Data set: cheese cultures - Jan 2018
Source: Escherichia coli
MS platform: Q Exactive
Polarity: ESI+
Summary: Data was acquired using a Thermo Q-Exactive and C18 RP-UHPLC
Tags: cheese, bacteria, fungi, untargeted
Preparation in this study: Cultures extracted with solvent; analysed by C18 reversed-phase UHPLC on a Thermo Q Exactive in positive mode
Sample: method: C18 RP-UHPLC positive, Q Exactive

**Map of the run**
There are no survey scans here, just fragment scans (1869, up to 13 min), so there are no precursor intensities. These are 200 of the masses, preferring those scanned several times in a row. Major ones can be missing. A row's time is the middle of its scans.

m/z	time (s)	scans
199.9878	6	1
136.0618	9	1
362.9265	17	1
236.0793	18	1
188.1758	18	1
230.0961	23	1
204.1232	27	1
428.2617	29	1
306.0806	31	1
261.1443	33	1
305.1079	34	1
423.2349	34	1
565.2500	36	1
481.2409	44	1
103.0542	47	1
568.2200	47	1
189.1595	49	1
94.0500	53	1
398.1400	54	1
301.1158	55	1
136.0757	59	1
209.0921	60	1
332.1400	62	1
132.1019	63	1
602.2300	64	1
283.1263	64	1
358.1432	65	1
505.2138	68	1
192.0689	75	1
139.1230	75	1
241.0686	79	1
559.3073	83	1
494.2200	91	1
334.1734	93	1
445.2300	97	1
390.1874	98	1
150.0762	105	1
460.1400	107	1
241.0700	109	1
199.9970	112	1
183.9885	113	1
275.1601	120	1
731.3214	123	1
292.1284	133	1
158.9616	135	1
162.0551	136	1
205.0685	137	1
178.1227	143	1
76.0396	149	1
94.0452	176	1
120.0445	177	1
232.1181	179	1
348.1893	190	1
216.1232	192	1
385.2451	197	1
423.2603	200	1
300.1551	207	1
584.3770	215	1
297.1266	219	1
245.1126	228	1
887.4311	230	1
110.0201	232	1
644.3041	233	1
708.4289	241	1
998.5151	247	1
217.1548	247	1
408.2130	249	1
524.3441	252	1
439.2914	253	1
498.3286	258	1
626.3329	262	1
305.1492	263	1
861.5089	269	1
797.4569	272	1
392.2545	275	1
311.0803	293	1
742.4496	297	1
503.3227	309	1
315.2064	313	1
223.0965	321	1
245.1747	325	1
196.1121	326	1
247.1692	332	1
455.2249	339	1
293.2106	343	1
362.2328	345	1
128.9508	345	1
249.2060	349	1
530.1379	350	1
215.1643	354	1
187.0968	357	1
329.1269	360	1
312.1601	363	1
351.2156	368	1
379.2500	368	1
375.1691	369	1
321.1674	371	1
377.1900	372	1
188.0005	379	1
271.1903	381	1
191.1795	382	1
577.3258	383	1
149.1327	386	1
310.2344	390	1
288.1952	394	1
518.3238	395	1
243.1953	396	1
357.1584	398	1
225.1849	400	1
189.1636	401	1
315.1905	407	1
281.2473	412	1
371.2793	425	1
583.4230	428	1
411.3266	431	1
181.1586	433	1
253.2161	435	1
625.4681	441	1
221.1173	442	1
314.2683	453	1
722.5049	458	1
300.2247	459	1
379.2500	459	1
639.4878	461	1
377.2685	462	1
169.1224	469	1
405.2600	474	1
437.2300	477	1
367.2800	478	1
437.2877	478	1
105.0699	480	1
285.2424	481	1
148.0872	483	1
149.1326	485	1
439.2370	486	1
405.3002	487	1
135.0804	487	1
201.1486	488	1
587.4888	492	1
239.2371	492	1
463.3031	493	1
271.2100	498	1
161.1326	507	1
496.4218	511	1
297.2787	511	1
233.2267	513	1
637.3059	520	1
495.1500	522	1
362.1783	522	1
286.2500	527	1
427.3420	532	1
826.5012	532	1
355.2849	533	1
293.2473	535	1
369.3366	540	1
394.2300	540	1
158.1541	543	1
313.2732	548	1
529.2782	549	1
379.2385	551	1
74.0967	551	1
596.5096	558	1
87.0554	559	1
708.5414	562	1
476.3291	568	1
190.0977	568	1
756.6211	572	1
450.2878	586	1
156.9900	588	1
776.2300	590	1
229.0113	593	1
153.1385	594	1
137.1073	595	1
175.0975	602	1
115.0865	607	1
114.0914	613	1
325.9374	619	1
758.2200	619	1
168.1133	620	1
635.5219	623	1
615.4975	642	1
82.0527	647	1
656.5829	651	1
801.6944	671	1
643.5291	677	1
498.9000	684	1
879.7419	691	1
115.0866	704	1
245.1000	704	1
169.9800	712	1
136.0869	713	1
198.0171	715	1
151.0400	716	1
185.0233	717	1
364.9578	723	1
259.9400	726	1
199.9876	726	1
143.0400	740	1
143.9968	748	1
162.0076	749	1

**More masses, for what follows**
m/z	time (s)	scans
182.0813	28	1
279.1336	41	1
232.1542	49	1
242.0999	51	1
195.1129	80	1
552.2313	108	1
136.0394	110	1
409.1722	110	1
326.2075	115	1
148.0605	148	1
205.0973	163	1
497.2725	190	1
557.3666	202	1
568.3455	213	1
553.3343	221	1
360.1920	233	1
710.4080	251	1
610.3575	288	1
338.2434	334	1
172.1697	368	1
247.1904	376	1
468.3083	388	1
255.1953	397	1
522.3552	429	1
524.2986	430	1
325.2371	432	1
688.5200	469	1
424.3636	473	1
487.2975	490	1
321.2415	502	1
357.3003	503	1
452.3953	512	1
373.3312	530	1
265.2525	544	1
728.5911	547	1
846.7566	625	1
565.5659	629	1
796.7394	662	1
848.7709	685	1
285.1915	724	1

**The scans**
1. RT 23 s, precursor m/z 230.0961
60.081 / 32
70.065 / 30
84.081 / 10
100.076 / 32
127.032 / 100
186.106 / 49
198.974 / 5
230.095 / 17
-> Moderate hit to Ergothioneine, C[N+](C)(C)C(Cc1c[nH]c(=S)[nH]1)C(=O)[O-]; C9H15N3O2S as [M+H]+. The formula is firmer than the structure.
Assigned peaks:
230.095: precursor
186.106: C8H16N3S+ loss of CO2
127.032: C5H7N2S+
60.081: C3H10N+

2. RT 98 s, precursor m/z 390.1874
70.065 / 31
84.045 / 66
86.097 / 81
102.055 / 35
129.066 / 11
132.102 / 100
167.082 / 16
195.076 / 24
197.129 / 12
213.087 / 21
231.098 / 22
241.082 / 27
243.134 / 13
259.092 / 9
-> [M+H]+ of C16H27N3O8; a weak lead is Glu-Glu-Leu, CC(C)CC(NC(=O)C(CCC(=O)O)NC(=O)C(N)CCC(=O)O)C(=O)O or something close to it. Likely class: Polypeptides.
Assigned peaks:
259.092: C10H15N2O6+
243.134: C11H19N2O4+
241.082: C10H13N2O5+
231.098: C9H15N2O5+
213.087: C9H13N2O4+
197.129: C10H17N2O2+
195.076: C9H11N2O3+
167.082: C8H11N2O2+
132.102: C6H14NO2+
129.066: C5H9N2O2+
102.055: C4H8NO2+
86.097: C5H12N+
84.045: C4H6NO+
70.065: C4H8N+
Possible structures for C16H27N3O8 [M+H]+ (probability):
Glu-Glu-Leu, CC(C)CC(NC(=O)C(CCC(=O)O)NC(=O)C(N)CCC(=O)O)C(=O)O 0.34
Glu-Glu-Ile, CCC(C)C(NC(=O)C(CCC(=O)O)NC(=O)C(N)CCC(=O)O)C(=O)O 0.10
none of these 0.56

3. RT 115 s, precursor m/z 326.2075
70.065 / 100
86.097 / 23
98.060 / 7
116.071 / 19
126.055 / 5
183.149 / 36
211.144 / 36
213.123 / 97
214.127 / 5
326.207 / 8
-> [M+H]+ of C16H27N3O4; a weak lead is Ile-Pro-Pro, CCC(C)C(N)C(=O)N1CCCC1C(=O)N1CCCC1C(=O)O or something close to it. Likely class: Polypeptides.
Assigned peaks:
326.207: precursor
213.123: C10H17N2O3+
211.144: C11H19N2O2+
183.149: C10H19N2O+
126.055: C6H8NO2+
116.071: C5H10NO2+
98.060: C5H8NO+
86.097: C5H12N+
70.065: C4H8N+

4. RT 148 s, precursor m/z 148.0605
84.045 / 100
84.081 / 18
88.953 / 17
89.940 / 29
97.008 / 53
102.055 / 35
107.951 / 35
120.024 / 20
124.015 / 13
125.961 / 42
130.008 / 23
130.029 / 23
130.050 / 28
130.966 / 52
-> Likely glutamic acid, NC(CCC(=O)O)C(=O)O or a close isomer (C5H9NO4, [M+H]+). Much of the strong signal is not assigned to this ion.

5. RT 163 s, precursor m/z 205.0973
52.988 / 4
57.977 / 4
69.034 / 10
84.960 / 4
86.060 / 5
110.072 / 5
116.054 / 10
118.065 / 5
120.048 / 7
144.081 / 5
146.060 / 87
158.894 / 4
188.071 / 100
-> Tentatively Tryptophan, NC(Cc1c[nH]c2ccccc12)C(=O)O (C11H12N2O2, [M+H]+).
Assigned peaks:
188.071: C11H10NO2+ loss of NH3
146.060: C9H8NO+ loss of C2H5NO
144.081: C10H10N+ loss of CH3NO2
118.065: C8H8N+ loss of C3H5NO2
86.060: C4H8NO+
69.034: C4H5O+
Possible structures for C11H12N2O2 [M+H]+ (probability):
Tryptophan, NC(Cc1c[nH]c2ccccc12)C(=O)O 0.67
none of these 0.33

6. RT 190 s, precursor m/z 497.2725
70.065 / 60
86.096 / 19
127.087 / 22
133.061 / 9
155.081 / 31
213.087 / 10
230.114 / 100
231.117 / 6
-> [M+H]+ of C22H36N6O7; a weak lead is CCC(C)C(NC(=O)C1CCCN1C(=O)CN)C(=O)N1CCCC1C(=O)NC(CC(N)=O)C(=O)O or something close to it.
Assigned peaks:
230.114: C9H16N3O4+
213.087: C9H13N2O4+
155.081: C7H11N2O2+
133.061: C4H9N2O3+
127.087: C6H11N2O+
86.096: C5H12N+
70.065: C4H8N+
Possible structures for C22H36N6O7 [M+H]+ (probability):
CCC(C)C(NC(=O)C1CCCN1C(=O)CN)C(=O)N1CCCC1C(=O)NC(CC(N)=O)C(=O)O 0.20
CC(C)CC(NC(=O)C1CCCN1C(=O)CN)C(=O)N1CCCC1C(=O)NC(CC(N)=O)C(=O)O (in silico) 0.06
none of these 0.74

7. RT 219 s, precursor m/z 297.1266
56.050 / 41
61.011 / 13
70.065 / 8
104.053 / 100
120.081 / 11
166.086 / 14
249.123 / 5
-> Putatively H-Met-Phe-OH (C14H20N2O3S, [M+H]+): C(CC(N)C(=O)NC(Cc1ccccc1)C(=O)O)SC. Compound class: Organic acids and derivatives / Carboxylic acids and derivatives.
Assigned peaks:
249.123: C13H17N2O3+ loss of CH4S
166.086: C9H12NO2+ (piece *NC(Cc1ccccc1)C(=O)O)
120.081: C8H10N+ phenylalanine immonium
104.053: C4H10NS+ (piece *C(N)CCSC)
70.065: C4H8N+
61.011: C2H5S+
56.050: C3H6N+

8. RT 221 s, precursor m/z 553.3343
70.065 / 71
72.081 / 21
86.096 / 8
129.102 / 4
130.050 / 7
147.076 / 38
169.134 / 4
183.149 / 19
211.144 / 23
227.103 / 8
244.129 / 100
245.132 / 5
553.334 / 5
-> [M+H]+ of C26H44N6O7; a weak lead is CC(C)CC(N)C(=O)N1CCCC1C(=O)NC(C(=O)N1CCCC1C(=O)NC(CCC(N)=O)C(=O)O)C(C)C or something close to it.
Assigned peaks:
553.334: precursor
244.129: C10H18N3O4+
227.103: C10H15N2O4+
211.144: C11H19N2O2+
183.149: C10H19N2O+
169.134: C9H17N2O+
147.076: C5H11N2O3+
130.050: C5H8NO3+
129.102: C6H13N2O+
86.096: C5H12N+
72.081: C4H10N+
70.065: C4H8N+

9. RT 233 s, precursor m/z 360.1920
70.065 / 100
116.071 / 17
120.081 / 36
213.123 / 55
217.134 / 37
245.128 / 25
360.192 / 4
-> Likely Phe-Pro-Pro, NC(Cc1ccccc1)C(=O)N1CCCC1C(=O)N1CCCC1C(=O)O or a close isomer (C19H25N3O4, [M+H]+). Likely class: Polypeptides.
Assigned peaks:
360.192: precursor
245.128: C14H17N2O2+
217.134: C13H17N2O+
213.123: C10H17N2O3+
120.081: C8H10N+
116.071: C5H10NO2+
70.065: C4H8N+

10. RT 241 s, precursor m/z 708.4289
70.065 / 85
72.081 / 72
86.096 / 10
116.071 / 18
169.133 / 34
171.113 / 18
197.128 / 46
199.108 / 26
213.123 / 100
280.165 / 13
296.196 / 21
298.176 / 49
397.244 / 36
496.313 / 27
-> [M+H]+ of C34H57N7O9; a weak lead is CC(C)C(NC(=O)C(NC(=O)C1CCCN1C(=O)C(N)C(C)O)C(C)C)C(=O)NC(C(=O)N1CCCC1C(=O)N1CCCC1C(=O)O)C(C)C or something close to it.
Assigned peaks:
496.313: C24H42N5O6+
298.176: C14H24N3O4+
296.196: C15H26N3O3+
280.165: C14H22N3O3+
213.123: C10H17N2O3+
199.108: C9H15N2O3+
197.128: C10H17N2O2+
171.113: C8H15N2O2+
169.133: C9H17N2O+
116.071: C5H10NO2+
86.096: C5H12N+
72.081: C4H10N+
70.065: C4H8N+

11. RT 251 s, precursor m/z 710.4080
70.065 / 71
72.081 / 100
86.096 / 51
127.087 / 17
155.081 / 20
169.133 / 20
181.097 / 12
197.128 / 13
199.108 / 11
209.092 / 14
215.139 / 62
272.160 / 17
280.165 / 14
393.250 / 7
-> Likely CC(C)CC(NC(=O)C(NC(=O)C1CCCN1C(=O)C(N)CCC(=O)O)C(C)C)C(=O)NCC(=O)N1CCCC1C(=O)NC(C(=O)O)C(C)C or a close isomer (C33H55N7O10, [M+H]+).
Assigned peaks:
280.165: C14H22N3O3+
272.160: C12H22N3O4+
215.139: C10H19N2O3+
209.092: C10H13N2O3+
199.108: C9H15N2O3+
197.128: C10H17N2O2+
181.097: C9H13N2O2+
169.133: C9H17N2O+
155.081: C7H11N2O2+
127.087: C6H11N2O+
86.096: C5H12N+
72.081: C4H10N+
70.065: C4H8N+

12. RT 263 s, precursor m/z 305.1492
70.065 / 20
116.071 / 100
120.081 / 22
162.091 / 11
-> Likely CC(=O)NC(Cc1ccccc1)C(=O)N1CCCC1C(=O)O or a close isomer (C16H20N2O4, [M+H]+). Likely class: Carboxylic acids and derivatives.
Assigned peaks:
162.091: C10H12NO+
120.081: C8H10N+
116.071: C5H10NO2+
70.065: C4H8N+

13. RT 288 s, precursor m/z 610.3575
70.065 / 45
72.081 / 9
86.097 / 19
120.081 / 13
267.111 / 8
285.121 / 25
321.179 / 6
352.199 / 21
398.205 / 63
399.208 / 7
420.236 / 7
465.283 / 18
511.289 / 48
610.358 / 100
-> [M+Na]+ of C31H49N5O6; a weak lead is CCC(C)C(NC(=O)C(NC(=O)C1CCCN1C(=O)C(N)Cc1ccccc1)C(C)CC)C(=O)NC(C(=O)O)C(C)C or something close to it. Likely class: Polypeptides.
Assigned peaks:
610.358: precursor
511.289: C26H40N4NaO5+ loss of C5H9NO
465.283: C25H38N4NaO3+
321.179: C15H26N2NaO4+
267.111: C14H16N2NaO2+
120.081: C8H10N+
86.097: C5H12N+
72.081: C4H10N+
70.065: C4H8N+

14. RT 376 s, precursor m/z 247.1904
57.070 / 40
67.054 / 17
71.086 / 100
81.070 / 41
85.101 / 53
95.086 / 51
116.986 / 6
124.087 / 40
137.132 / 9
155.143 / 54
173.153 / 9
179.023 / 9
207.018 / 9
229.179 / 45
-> Likely the lipid MG 10:0 (C13H26O4, [M+H]+).
Assigned peaks:
173.153: C10H21O2+ loss of C3H6O2
155.143: C10H19O+ loss of C3H8O3
137.132: C10H17+
95.086: C7H11+
85.101: C6H13+
81.070: C6H9+
71.086: C5H11+
67.054: C5H7+
57.070: C4H9+

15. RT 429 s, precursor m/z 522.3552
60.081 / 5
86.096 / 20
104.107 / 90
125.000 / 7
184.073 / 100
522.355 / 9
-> Level 3: LPC 18:1 | C26H52NO7P | [M+H]+.
Assigned peaks:
522.355: precursor
184.073: C5H15NO4P+
125.000: C2H6O4P+
104.107: C5H14NO+
86.096: C5H12N+
60.081: C3H10N+

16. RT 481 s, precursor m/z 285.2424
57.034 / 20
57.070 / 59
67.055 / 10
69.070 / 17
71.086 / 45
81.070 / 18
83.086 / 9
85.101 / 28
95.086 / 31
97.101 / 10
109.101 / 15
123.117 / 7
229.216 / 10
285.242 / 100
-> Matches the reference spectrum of MG 14:0: C17H34O4, ion [M+H-H2O]+. Branching and the place of the chain on the backbone are not determined. (monoacylglycerol).
Assigned peaks:
285.242: precursor
229.216: C14H29O2+ loss of C3H4O
123.117: C9H15+
109.101: C8H13+
97.101: C7H13+
95.086: C7H11+
85.101: C6H13+
83.086: C6H11+
81.070: C6H9+
71.086: C5H11+
69.070: C5H9+
67.055: C5H7+
57.070: C4H9+
57.034: C3H5O+

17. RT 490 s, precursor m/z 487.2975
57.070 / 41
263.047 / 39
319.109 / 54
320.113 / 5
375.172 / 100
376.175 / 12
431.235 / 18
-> Tentatively CC(C)(C)c1cc2c(c(C(C)(C)C)c1)OP(=O)(O)Oc1c(cc(C(C)(C)C)cc1C(C)(C)C)C2 (C29H43O4P, [M+H]+). Likely class: Organic phosphoric acids and derivatives.
Assigned peaks:
431.235: C25H36O4P+ loss of C4H8
375.172: C21H28O4P+
319.109: C17H20O4P+
263.047: C13H12O4P+
57.070: C4H9+
Possible structures for C29H43O4P [M+H]+ (probability):
CC(C)(C)c1cc2c(c(C(C)(C)C)c1)OP(=O)(O)Oc1c(cc(C(C)(C)C)cc1C(C)(C)C)C2 0.53
CC(C)(C)c1ccc2c(C(C)(C)C)c1Cc1c(C(C)(C)C)ccc(c1C(C)(C)C)OP(=O)(O)O2 0.04
COP1(=O)Oc2c(cc(C(C)(C)C)cc2C(C)(C)C)-c2cc(C(C)(C)C)cc(C(C)(C)C)c2O1 0.04
CC(C)(C)c1cc2c(c(C(C)(C)C)c1)Cc1c(cc(C(C)(C)C)cc1C(C)(C)C)OP(=O)(O)O2 0.04
none of these 0.35

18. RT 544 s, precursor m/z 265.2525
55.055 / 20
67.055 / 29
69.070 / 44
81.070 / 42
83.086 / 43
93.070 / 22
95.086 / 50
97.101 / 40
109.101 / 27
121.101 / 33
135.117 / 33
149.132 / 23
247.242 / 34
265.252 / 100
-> C18H34O2, seen as [M+H-H2O]+: FA 18:1. Class: fatty acid.
Assigned peaks:
265.252: precursor
247.242: C18H31+ loss of H2O
149.132: C11H17+
135.117: C10H15+
121.101: C9H13+
109.101: C8H13+
97.101: C7H13+
95.086: C7H11+
93.070: C7H9+
83.086: C6H11+
81.070: C6H9+
69.070: C5H9+
67.055: C5H7+
55.055: C4H7+

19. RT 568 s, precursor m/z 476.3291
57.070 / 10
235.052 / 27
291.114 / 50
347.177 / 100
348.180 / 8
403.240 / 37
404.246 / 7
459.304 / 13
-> Tentatively bis(2,4-ditert-butylphenyl) hydrogen phosphite, CC(C)(C)c1ccc(OP(O)Oc2ccc(C(C)(C)C)cc2C(C)(C)C)c(C(C)(C)C)c1 (C28H43O3P, [M+NH4]+). Likely class: Benzene and substituted derivatives.
Assigned peaks:
459.304: C28H44O3P+ loss of NH3
403.240: C24H36O3P+ loss of C4H11N
347.177: C20H28O3P+
291.114: C16H20O3P+
235.052: C12H12O3P+
57.070: C4H9+
Possible structures for C28H43O3P [M+NH4]+ (probability):
bis(2,4-ditert-butylphenyl) hydrogen phosphite, CC(C)(C)c1ccc(OP(O)Oc2ccc(C(C)(C)C)cc2C(C)(C)C)c(C(C)(C)C)c1 0.59
none of these 0.41

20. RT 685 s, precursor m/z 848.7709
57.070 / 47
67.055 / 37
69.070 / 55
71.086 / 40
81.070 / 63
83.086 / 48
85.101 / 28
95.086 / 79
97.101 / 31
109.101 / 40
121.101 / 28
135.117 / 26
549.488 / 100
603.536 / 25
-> triacylglycerol; TG 50:2; C53H98O6; [M+NH4]+.
Assigned peaks:
603.536: C39H71O4+
549.488: C35H65O4+
135.117: C10H15+
121.101: C9H13+
109.101: C8H13+
97.101: C7H13+
95.086: C7H11+
85.101: C6H13+
83.086: C6H11+
81.070: C6H9+
71.086: C5H11+
69.070: C5H9+
67.055: C5H7+
57.070: C4H9+

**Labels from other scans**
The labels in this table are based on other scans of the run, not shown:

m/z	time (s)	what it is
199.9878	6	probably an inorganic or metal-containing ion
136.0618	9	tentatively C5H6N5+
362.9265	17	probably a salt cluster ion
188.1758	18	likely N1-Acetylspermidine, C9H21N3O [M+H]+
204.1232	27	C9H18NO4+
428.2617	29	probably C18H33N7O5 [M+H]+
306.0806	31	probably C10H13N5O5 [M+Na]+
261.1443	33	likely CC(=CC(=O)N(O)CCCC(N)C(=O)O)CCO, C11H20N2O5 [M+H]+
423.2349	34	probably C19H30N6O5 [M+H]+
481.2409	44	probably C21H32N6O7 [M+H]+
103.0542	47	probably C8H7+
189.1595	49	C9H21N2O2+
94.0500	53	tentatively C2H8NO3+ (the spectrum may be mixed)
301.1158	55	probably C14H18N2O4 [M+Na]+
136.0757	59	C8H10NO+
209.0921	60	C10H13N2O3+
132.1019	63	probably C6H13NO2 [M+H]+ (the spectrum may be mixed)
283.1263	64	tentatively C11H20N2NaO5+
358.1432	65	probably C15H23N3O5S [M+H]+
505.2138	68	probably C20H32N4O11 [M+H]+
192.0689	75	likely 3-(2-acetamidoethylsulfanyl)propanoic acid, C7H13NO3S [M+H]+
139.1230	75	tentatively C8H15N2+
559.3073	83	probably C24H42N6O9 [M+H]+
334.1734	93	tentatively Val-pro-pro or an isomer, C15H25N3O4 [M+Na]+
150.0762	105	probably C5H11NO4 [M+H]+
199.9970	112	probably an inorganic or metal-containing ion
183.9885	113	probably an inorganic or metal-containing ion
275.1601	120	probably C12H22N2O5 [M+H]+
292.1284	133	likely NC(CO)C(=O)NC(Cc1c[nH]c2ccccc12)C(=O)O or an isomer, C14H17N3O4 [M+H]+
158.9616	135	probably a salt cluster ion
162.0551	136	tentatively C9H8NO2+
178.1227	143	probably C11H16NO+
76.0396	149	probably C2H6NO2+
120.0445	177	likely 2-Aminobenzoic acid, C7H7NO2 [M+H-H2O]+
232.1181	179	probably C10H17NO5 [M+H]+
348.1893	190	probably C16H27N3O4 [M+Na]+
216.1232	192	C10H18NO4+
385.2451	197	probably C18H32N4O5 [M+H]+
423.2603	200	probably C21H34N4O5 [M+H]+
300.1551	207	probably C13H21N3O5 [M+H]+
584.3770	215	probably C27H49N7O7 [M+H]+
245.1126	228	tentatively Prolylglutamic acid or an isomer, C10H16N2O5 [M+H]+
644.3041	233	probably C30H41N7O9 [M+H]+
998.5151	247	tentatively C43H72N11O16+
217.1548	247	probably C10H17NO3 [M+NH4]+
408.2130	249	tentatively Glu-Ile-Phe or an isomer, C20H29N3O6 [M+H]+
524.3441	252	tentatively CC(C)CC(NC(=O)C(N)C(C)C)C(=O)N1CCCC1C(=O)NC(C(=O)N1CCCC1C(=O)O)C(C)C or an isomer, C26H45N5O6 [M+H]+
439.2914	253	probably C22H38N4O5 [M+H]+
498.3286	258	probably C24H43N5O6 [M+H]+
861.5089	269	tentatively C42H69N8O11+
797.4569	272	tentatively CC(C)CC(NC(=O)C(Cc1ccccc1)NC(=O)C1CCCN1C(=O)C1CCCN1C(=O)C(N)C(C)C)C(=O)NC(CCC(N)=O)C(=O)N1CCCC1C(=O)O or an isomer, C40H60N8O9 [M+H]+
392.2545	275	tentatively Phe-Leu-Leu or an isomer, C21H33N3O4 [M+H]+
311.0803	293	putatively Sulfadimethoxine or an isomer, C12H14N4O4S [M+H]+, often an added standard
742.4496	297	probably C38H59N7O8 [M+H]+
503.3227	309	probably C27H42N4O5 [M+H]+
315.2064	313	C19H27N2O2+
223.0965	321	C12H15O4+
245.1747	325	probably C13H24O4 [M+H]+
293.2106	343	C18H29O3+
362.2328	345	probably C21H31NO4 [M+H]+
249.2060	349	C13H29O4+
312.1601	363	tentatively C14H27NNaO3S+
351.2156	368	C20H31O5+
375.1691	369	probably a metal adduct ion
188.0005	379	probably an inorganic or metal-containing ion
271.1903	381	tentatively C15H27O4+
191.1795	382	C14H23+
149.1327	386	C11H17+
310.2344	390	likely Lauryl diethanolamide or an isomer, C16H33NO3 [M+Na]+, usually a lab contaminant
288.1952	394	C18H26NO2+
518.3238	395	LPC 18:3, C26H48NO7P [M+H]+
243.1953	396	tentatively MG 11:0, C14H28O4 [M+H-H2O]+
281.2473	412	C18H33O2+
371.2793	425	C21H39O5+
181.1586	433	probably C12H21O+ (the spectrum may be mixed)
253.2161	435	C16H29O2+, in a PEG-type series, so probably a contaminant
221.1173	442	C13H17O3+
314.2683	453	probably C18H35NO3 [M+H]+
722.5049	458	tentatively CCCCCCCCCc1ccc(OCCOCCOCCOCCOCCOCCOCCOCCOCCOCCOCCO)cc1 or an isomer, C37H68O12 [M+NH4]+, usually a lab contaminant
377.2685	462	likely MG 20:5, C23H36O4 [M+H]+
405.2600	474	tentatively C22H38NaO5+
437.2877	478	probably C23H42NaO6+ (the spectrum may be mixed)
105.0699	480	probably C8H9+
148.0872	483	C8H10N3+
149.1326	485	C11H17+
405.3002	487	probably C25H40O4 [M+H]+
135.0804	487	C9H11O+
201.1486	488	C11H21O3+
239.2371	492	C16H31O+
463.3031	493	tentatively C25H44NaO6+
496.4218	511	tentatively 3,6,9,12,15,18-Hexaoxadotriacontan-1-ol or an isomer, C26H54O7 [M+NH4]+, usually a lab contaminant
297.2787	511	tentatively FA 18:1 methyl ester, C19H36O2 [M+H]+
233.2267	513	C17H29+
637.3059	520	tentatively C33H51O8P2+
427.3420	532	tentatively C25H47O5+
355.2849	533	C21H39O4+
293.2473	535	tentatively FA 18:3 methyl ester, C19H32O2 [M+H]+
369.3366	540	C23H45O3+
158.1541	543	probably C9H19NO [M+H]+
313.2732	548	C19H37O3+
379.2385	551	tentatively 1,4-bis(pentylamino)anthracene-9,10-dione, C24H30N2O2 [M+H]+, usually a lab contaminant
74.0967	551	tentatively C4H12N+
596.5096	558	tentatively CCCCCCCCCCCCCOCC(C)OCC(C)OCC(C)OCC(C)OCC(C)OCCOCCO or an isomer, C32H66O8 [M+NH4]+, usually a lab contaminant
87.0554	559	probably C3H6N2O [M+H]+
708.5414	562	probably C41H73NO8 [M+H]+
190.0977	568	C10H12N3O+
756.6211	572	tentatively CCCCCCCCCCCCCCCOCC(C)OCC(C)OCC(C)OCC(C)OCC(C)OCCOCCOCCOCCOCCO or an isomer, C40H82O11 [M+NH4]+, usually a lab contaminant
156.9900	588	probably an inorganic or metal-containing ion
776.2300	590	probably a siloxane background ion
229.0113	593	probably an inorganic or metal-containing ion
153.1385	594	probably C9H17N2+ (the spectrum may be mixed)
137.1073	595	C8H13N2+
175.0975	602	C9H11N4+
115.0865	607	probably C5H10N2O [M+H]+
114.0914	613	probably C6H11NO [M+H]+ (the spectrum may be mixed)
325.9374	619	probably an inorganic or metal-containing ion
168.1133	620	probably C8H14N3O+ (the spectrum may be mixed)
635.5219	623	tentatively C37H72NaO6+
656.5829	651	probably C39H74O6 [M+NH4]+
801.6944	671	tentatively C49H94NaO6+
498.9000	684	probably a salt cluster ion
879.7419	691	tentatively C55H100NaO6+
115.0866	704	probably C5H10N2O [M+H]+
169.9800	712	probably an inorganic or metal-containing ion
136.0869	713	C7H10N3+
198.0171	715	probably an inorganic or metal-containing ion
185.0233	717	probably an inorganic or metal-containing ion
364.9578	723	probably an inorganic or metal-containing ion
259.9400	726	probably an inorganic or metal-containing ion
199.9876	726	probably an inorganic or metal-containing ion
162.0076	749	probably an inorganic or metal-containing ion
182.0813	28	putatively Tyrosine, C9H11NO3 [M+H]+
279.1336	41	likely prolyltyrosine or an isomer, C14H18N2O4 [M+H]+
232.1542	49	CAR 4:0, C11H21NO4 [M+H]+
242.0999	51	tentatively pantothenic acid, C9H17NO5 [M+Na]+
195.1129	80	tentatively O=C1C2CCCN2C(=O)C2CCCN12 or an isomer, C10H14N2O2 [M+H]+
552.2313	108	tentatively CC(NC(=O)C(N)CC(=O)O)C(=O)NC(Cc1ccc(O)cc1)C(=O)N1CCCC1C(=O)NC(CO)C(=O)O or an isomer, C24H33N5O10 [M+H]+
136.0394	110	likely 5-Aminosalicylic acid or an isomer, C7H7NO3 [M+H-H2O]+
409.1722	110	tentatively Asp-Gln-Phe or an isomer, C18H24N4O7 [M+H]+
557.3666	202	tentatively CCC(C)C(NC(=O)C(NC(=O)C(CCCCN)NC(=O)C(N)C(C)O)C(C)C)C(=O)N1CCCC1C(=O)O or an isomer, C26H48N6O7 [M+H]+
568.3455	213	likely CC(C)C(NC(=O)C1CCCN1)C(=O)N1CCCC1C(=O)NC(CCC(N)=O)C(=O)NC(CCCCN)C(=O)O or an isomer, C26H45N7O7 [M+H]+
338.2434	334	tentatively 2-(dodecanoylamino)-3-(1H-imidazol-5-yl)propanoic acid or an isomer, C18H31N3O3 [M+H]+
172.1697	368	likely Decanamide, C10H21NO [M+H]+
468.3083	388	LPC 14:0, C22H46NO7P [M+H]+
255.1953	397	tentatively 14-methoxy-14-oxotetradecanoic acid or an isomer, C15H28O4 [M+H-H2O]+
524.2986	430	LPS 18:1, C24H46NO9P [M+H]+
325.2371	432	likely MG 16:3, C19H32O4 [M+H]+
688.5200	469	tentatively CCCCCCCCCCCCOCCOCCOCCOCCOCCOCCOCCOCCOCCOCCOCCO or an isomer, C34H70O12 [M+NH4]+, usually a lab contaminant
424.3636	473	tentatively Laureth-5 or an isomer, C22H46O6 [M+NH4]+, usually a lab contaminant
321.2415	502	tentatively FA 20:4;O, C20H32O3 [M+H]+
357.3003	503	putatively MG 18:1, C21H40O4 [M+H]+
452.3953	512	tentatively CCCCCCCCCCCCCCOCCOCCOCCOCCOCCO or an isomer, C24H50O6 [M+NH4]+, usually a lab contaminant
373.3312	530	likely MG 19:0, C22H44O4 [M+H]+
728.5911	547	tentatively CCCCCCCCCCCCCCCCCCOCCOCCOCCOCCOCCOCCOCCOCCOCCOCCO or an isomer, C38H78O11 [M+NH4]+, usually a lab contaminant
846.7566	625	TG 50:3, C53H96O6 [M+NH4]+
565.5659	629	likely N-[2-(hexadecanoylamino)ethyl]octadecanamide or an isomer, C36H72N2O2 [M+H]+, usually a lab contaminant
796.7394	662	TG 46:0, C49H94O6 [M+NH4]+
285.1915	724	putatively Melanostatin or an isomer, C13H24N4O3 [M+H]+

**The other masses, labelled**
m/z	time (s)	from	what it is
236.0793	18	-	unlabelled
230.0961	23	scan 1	tentatively Ergothioneine or an isomer, C9H15N3O2S [M+H]+
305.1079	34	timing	probably [M+2Na-H]+ of the molecule that gives 261.1443 (likely CC(=CC(=O)N(O)CCCC(N)C(=O)O)CCO)
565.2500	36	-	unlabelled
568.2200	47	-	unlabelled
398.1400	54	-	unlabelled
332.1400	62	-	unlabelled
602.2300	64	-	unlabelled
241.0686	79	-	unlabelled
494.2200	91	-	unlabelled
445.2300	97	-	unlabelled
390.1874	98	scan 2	tentatively Glu-Glu-Leu or an isomer, C16H27N3O8 [M+H]+
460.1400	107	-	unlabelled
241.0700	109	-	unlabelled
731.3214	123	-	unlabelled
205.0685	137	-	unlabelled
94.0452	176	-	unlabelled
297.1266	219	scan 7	putatively H-Met-Phe-OH, C14H20N2O3S [M+H]+
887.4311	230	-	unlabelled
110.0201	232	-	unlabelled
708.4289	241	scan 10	tentatively CC(C)C(NC(=O)C(NC(=O)C1CCCN1C(=O)C(N)C(C)O)C(C)C)C(=O)NC(C(=O)N1CCCC1C(=O)N1CCCC1C(=O)O)C(C)C or an isomer, C34H57N7O9 [M+H]+
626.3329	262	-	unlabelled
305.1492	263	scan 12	likely CC(=O)NC(Cc1ccccc1)C(=O)N1CCCC1C(=O)O or an isomer, C16H20N2O4 [M+H]+
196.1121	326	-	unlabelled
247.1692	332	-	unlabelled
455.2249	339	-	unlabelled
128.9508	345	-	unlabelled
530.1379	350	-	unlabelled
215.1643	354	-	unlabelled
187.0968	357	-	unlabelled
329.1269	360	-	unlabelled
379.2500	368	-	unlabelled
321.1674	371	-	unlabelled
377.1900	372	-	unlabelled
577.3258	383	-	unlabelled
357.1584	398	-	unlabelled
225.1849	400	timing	probably [M+H-2H2O]+ of the molecule that gives 243.1953 (tentatively MG 11:0)
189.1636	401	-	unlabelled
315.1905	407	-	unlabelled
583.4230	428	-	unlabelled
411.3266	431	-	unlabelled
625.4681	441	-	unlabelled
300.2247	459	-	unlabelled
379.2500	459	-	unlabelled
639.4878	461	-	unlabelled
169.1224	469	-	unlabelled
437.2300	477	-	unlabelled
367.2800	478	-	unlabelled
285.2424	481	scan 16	putatively MG 14:0, C17H34O4 [M+H-H2O]+
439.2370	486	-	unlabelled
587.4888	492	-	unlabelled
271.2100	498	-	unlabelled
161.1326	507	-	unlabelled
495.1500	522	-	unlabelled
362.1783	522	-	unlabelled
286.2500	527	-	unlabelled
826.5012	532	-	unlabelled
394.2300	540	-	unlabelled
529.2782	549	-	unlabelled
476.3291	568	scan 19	tentatively bis(2,4-ditert-butylphenyl) hydrogen phosphite, C28H43O3P [M+NH4]+, usually a lab contaminant
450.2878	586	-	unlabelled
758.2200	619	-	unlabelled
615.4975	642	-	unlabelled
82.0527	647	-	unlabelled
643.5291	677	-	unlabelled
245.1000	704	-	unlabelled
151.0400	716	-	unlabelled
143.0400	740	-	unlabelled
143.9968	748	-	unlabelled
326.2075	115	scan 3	tentatively Ile-Pro-Pro or an isomer, C16H27N3O4 [M+H]+
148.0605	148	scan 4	likely glutamic acid or an isomer, C5H9NO4 [M+H]+ (the spectrum may be mixed)
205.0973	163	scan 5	tentatively Tryptophan, C11H12N2O2 [M+H]+
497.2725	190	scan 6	tentatively CCC(C)C(NC(=O)C1CCCN1C(=O)CN)C(=O)N1CCCC1C(=O)NC(CC(N)=O)C(=O)O or an isomer, C22H36N6O7 [M+H]+
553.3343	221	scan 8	tentatively CC(C)CC(N)C(=O)N1CCCC1C(=O)NC(C(=O)N1CCCC1C(=O)NC(CCC(N)=O)C(=O)O)C(C)C or an isomer, C26H44N6O7 [M+H]+
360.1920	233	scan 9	likely Phe-Pro-Pro or an isomer, C19H25N3O4 [M+H]+
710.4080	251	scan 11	likely CC(C)CC(NC(=O)C(NC(=O)C1CCCN1C(=O)C(N)CCC(=O)O)C(C)C)C(=O)NCC(=O)N1CCCC1C(=O)NC(C(=O)O)C(C)C or an isomer, C33H55N7O10 [M+H]+
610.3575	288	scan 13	tentatively CCC(C)C(NC(=O)C(NC(=O)C1CCCN1C(=O)C(N)Cc1ccccc1)C(C)CC)C(=O)NC(C(=O)O)C(C)C or an isomer, C31H49N5O6 [M+Na]+
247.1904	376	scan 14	likely MG 10:0, C13H26O4 [M+H]+
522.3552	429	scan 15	LPC 18:1, C26H52NO7P [M+H]+
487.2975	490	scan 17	tentatively CC(C)(C)c1cc2c(c(C(C)(C)C)c1)OP(=O)(O)Oc1c(cc(C(C)(C)C)cc1C(C)(C)C)C2, C29H43O4P [M+H]+, usually a lab contaminant
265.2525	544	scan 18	putatively FA 18:1, C18H34O2 [M+H-H2O]+
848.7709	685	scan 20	TG 50:2, C53H98O6 [M+NH4]+

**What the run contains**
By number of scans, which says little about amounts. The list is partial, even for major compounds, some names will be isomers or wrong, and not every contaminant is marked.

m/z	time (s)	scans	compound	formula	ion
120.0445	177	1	likely 2-Aminobenzoic acid	C7H7NO2	[M+H-H2O]+
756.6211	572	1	tentatively CCCCCCCCCCCCCCCOCC(C)OCC(C)OCC(C)OCC(C)OCC(C)OCCOCCOCCOCCOCCO or an isomer, usually a lab contaminant	C40H82O11	[M+NH4]+
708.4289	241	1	tentatively CC(C)C(NC(=O)C(NC(=O)C1CCCN1C(=O)C(N)C(C)O)C(C)C)C(=O)NC(C(=O)N1CCCC1C(=O)N1CCCC1C(=O)O)C(C)C or an isomer	C34H57N7O9	[M+H]+
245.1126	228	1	tentatively Prolylglutamic acid or an isomer	C10H16N2O5	[M+H]+
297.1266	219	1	putatively H-Met-Phe-OH	C14H20N2O3S	[M+H]+
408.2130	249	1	tentatively Glu-Ile-Phe or an isomer	C20H29N3O6	[M+H]+
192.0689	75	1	likely 3-(2-acetamidoethylsulfanyl)propanoic acid	C7H13NO3S	[M+H]+
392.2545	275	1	tentatively Phe-Leu-Leu or an isomer	C21H33N3O4	[M+H]+
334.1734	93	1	tentatively Val-pro-pro or an isomer	C15H25N3O4	[M+Na]+
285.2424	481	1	putatively MG 14:0	C17H34O4	[M+H-H2O]+
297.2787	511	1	tentatively FA 18:1 methyl ester	C19H36O2	[M+H]+
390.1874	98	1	tentatively Glu-Glu-Leu or an isomer	C16H27N3O8	[M+H]+
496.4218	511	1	tentatively 3,6,9,12,15,18-Hexaoxadotriacontan-1-ol or an isomer, usually a lab contaminant	C26H54O7	[M+NH4]+
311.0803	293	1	putatively Sulfadimethoxine or an isomer, often an added standard	C12H14N4O4S	[M+H]+
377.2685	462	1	likely MG 20:5	C23H36O4	[M+H]+
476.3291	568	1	tentatively bis(2,4-ditert-butylphenyl) hydrogen phosphite, usually a lab contaminant	C28H43O3P	[M+NH4]+
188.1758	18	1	likely N1-Acetylspermidine	C9H21N3O	[M+H]+
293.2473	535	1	tentatively FA 18:3 methyl ester	C19H32O2	[M+H]+
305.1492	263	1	likely CC(=O)NC(Cc1ccccc1)C(=O)N1CCCC1C(=O)O or an isomer	C16H20N2O4	[M+H]+
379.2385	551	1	tentatively 1,4-bis(pentylamino)anthracene-9,10-dione, usually a lab contaminant	C24H30N2O2	[M+H]+
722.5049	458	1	tentatively CCCCCCCCCc1ccc(OCCOCCOCCOCCOCCOCCOCCOCCOCCOCCOCCO)cc1 or an isomer, usually a lab contaminant	C37H68O12	[M+NH4]+
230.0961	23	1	tentatively Ergothioneine or an isomer	C9H15N3O2S	[M+H]+
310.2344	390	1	likely Lauryl diethanolamide or an isomer, usually a lab contaminant	C16H33NO3	[M+Na]+
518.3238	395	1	LPC 18:3	C26H48NO7P	[M+H]+
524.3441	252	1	tentatively CC(C)CC(NC(=O)C(N)C(C)C)C(=O)N1CCCC1C(=O)NC(C(=O)N1CCCC1C(=O)O)C(C)C or an isomer	C26H45N5O6	[M+H]+
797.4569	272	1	tentatively CC(C)CC(NC(=O)C(Cc1ccccc1)NC(=O)C1CCCN1C(=O)C1CCCN1C(=O)C(N)C(C)C)C(=O)NC(CCC(N)=O)C(=O)N1CCCC1C(=O)O or an isomer	C40H60N8O9	[M+H]+
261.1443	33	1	likely CC(=CC(=O)N(O)CCCC(N)C(=O)O)CCO	C11H20N2O5	[M+H]+
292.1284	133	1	likely NC(CO)C(=O)NC(Cc1c[nH]c2ccccc12)C(=O)O or an isomer	C14H17N3O4	[M+H]+
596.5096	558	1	tentatively CCCCCCCCCCCCCOCC(C)OCC(C)OCC(C)OCC(C)OCC(C)OCCOCCO or an isomer, usually a lab contaminant	C32H66O8	[M+NH4]+
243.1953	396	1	tentatively MG 11:0	C14H28O4	[M+H-H2O]+
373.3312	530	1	likely MG 19:0	C22H44O4	[M+H]+
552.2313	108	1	tentatively CC(NC(=O)C(N)CC(=O)O)C(=O)NC(Cc1ccc(O)cc1)C(=O)N1CCCC1C(=O)NC(CO)C(=O)O or an isomer	C24H33N5O10	[M+H]+
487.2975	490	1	tentatively CC(C)(C)c1cc2c(c(C(C)(C)C)c1)OP(=O)(O)Oc1c(cc(C(C)(C)C)cc1C(C)(C)C)C2, usually a lab contaminant	C29H43O4P	[M+H]+
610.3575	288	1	tentatively CCC(C)C(NC(=O)C(NC(=O)C1CCCN1C(=O)C(N)Cc1ccccc1)C(C)CC)C(=O)NC(C(=O)O)C(C)C or an isomer	C31H49N5O6	[M+Na]+
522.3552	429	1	LPC 18:1	C26H52NO7P	[M+H]+
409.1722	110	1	tentatively Asp-Gln-Phe or an isomer	C18H24N4O7	[M+H]+
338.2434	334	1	tentatively 2-(dodecanoylamino)-3-(1H-imidazol-5-yl)propanoic acid or an isomer	C18H31N3O3	[M+H]+
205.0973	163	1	tentatively Tryptophan	C11H12N2O2	[M+H]+
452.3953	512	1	tentatively CCCCCCCCCCCCCCOCCOCCOCCOCCOCCO or an isomer, usually a lab contaminant	C24H50O6	[M+NH4]+
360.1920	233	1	likely Phe-Pro-Pro or an isomer	C19H25N3O4	[M+H]+
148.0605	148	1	likely glutamic acid or an isomer (the spectrum may be mixed)	C5H9NO4	[M+H]+
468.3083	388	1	LPC 14:0	C22H46NO7P	[M+H]+
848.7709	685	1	TG 50:2	C53H98O6	[M+NH4]+
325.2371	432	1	likely MG 16:3	C19H32O4	[M+H]+
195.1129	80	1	tentatively O=C1C2CCCN2C(=O)C2CCCN12 or an isomer	C10H14N2O2	[M+H]+
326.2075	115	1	tentatively Ile-Pro-Pro or an isomer	C16H27N3O4	[M+H]+
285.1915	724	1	putatively Melanostatin or an isomer	C13H24N4O3	[M+H]+
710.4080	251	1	likely CC(C)CC(NC(=O)C(NC(=O)C1CCCN1C(=O)C(N)CCC(=O)O)C(C)C)C(=O)NCC(=O)N1CCCC1C(=O)NC(C(=O)O)C(C)C or an isomer	C33H55N7O10	[M+H]+
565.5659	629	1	likely N-[2-(hexadecanoylamino)ethyl]octadecanamide or an isomer, usually a lab contaminant	C36H72N2O2	[M+H]+
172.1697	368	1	likely Decanamide	C10H21NO	[M+H]+
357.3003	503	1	putatively MG 18:1	C21H40O4	[M+H]+
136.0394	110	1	likely 5-Aminosalicylic acid or an isomer	C7H7NO3	[M+H-H2O]+
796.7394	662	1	TG 46:0	C49H94O6	[M+NH4]+
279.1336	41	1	likely prolyltyrosine or an isomer	C14H18N2O4	[M+H]+
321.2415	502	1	tentatively FA 20:4;O	C20H32O3	[M+H]+
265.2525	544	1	putatively FA 18:1	C18H34O2	[M+H-H2O]+
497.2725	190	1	tentatively CCC(C)C(NC(=O)C1CCCN1C(=O)CN)C(=O)N1CCCC1C(=O)NC(CC(N)=O)C(=O)O or an isomer	C22H36N6O7	[M+H]+
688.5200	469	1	tentatively CCCCCCCCCCCCOCCOCCOCCOCCOCCOCCOCCOCCOCCOCCOCCO or an isomer, usually a lab contaminant	C34H70O12	[M+NH4]+
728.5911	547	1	tentatively CCCCCCCCCCCCCCCCCCOCCOCCOCCOCCOCCOCCOCCOCCOCCOCCO or an isomer, usually a lab contaminant	C38H78O11	[M+NH4]+
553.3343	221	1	tentatively CC(C)CC(N)C(=O)N1CCCC1C(=O)NC(C(=O)N1CCCC1C(=O)NC(CCC(N)=O)C(=O)O)C(C)C or an isomer	C26H44N6O7	[M+H]+
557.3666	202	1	tentatively CCC(C)C(NC(=O)C(NC(=O)C(CCCCN)NC(=O)C(N)C(C)O)C(C)C)C(=O)N1CCCC1C(=O)O or an isomer	C26H48N6O7	[M+H]+
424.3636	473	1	tentatively Laureth-5 or an isomer, usually a lab contaminant	C22H46O6	[M+NH4]+
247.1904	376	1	likely MG 10:0	C13H26O4	[M+H]+
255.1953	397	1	tentatively 14-methoxy-14-oxotetradecanoic acid or an isomer	C15H28O4	[M+H-H2O]+
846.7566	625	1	TG 50:3	C53H96O6	[M+NH4]+
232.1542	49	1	CAR 4:0	C11H21NO4	[M+H]+
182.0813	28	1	putatively Tyrosine	C9H11NO3	[M+H]+
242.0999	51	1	tentatively pantothenic acid	C9H17NO5	[M+Na]+
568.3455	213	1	likely CC(C)C(NC(=O)C1CCCN1)C(=O)N1CCCC1C(=O)NC(CCC(N)=O)C(=O)NC(CCCCN)C(=O)O or an isomer	C26H45N7O7	[M+H]+
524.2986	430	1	LPS 18:1	C24H46NO9P	[M+H]+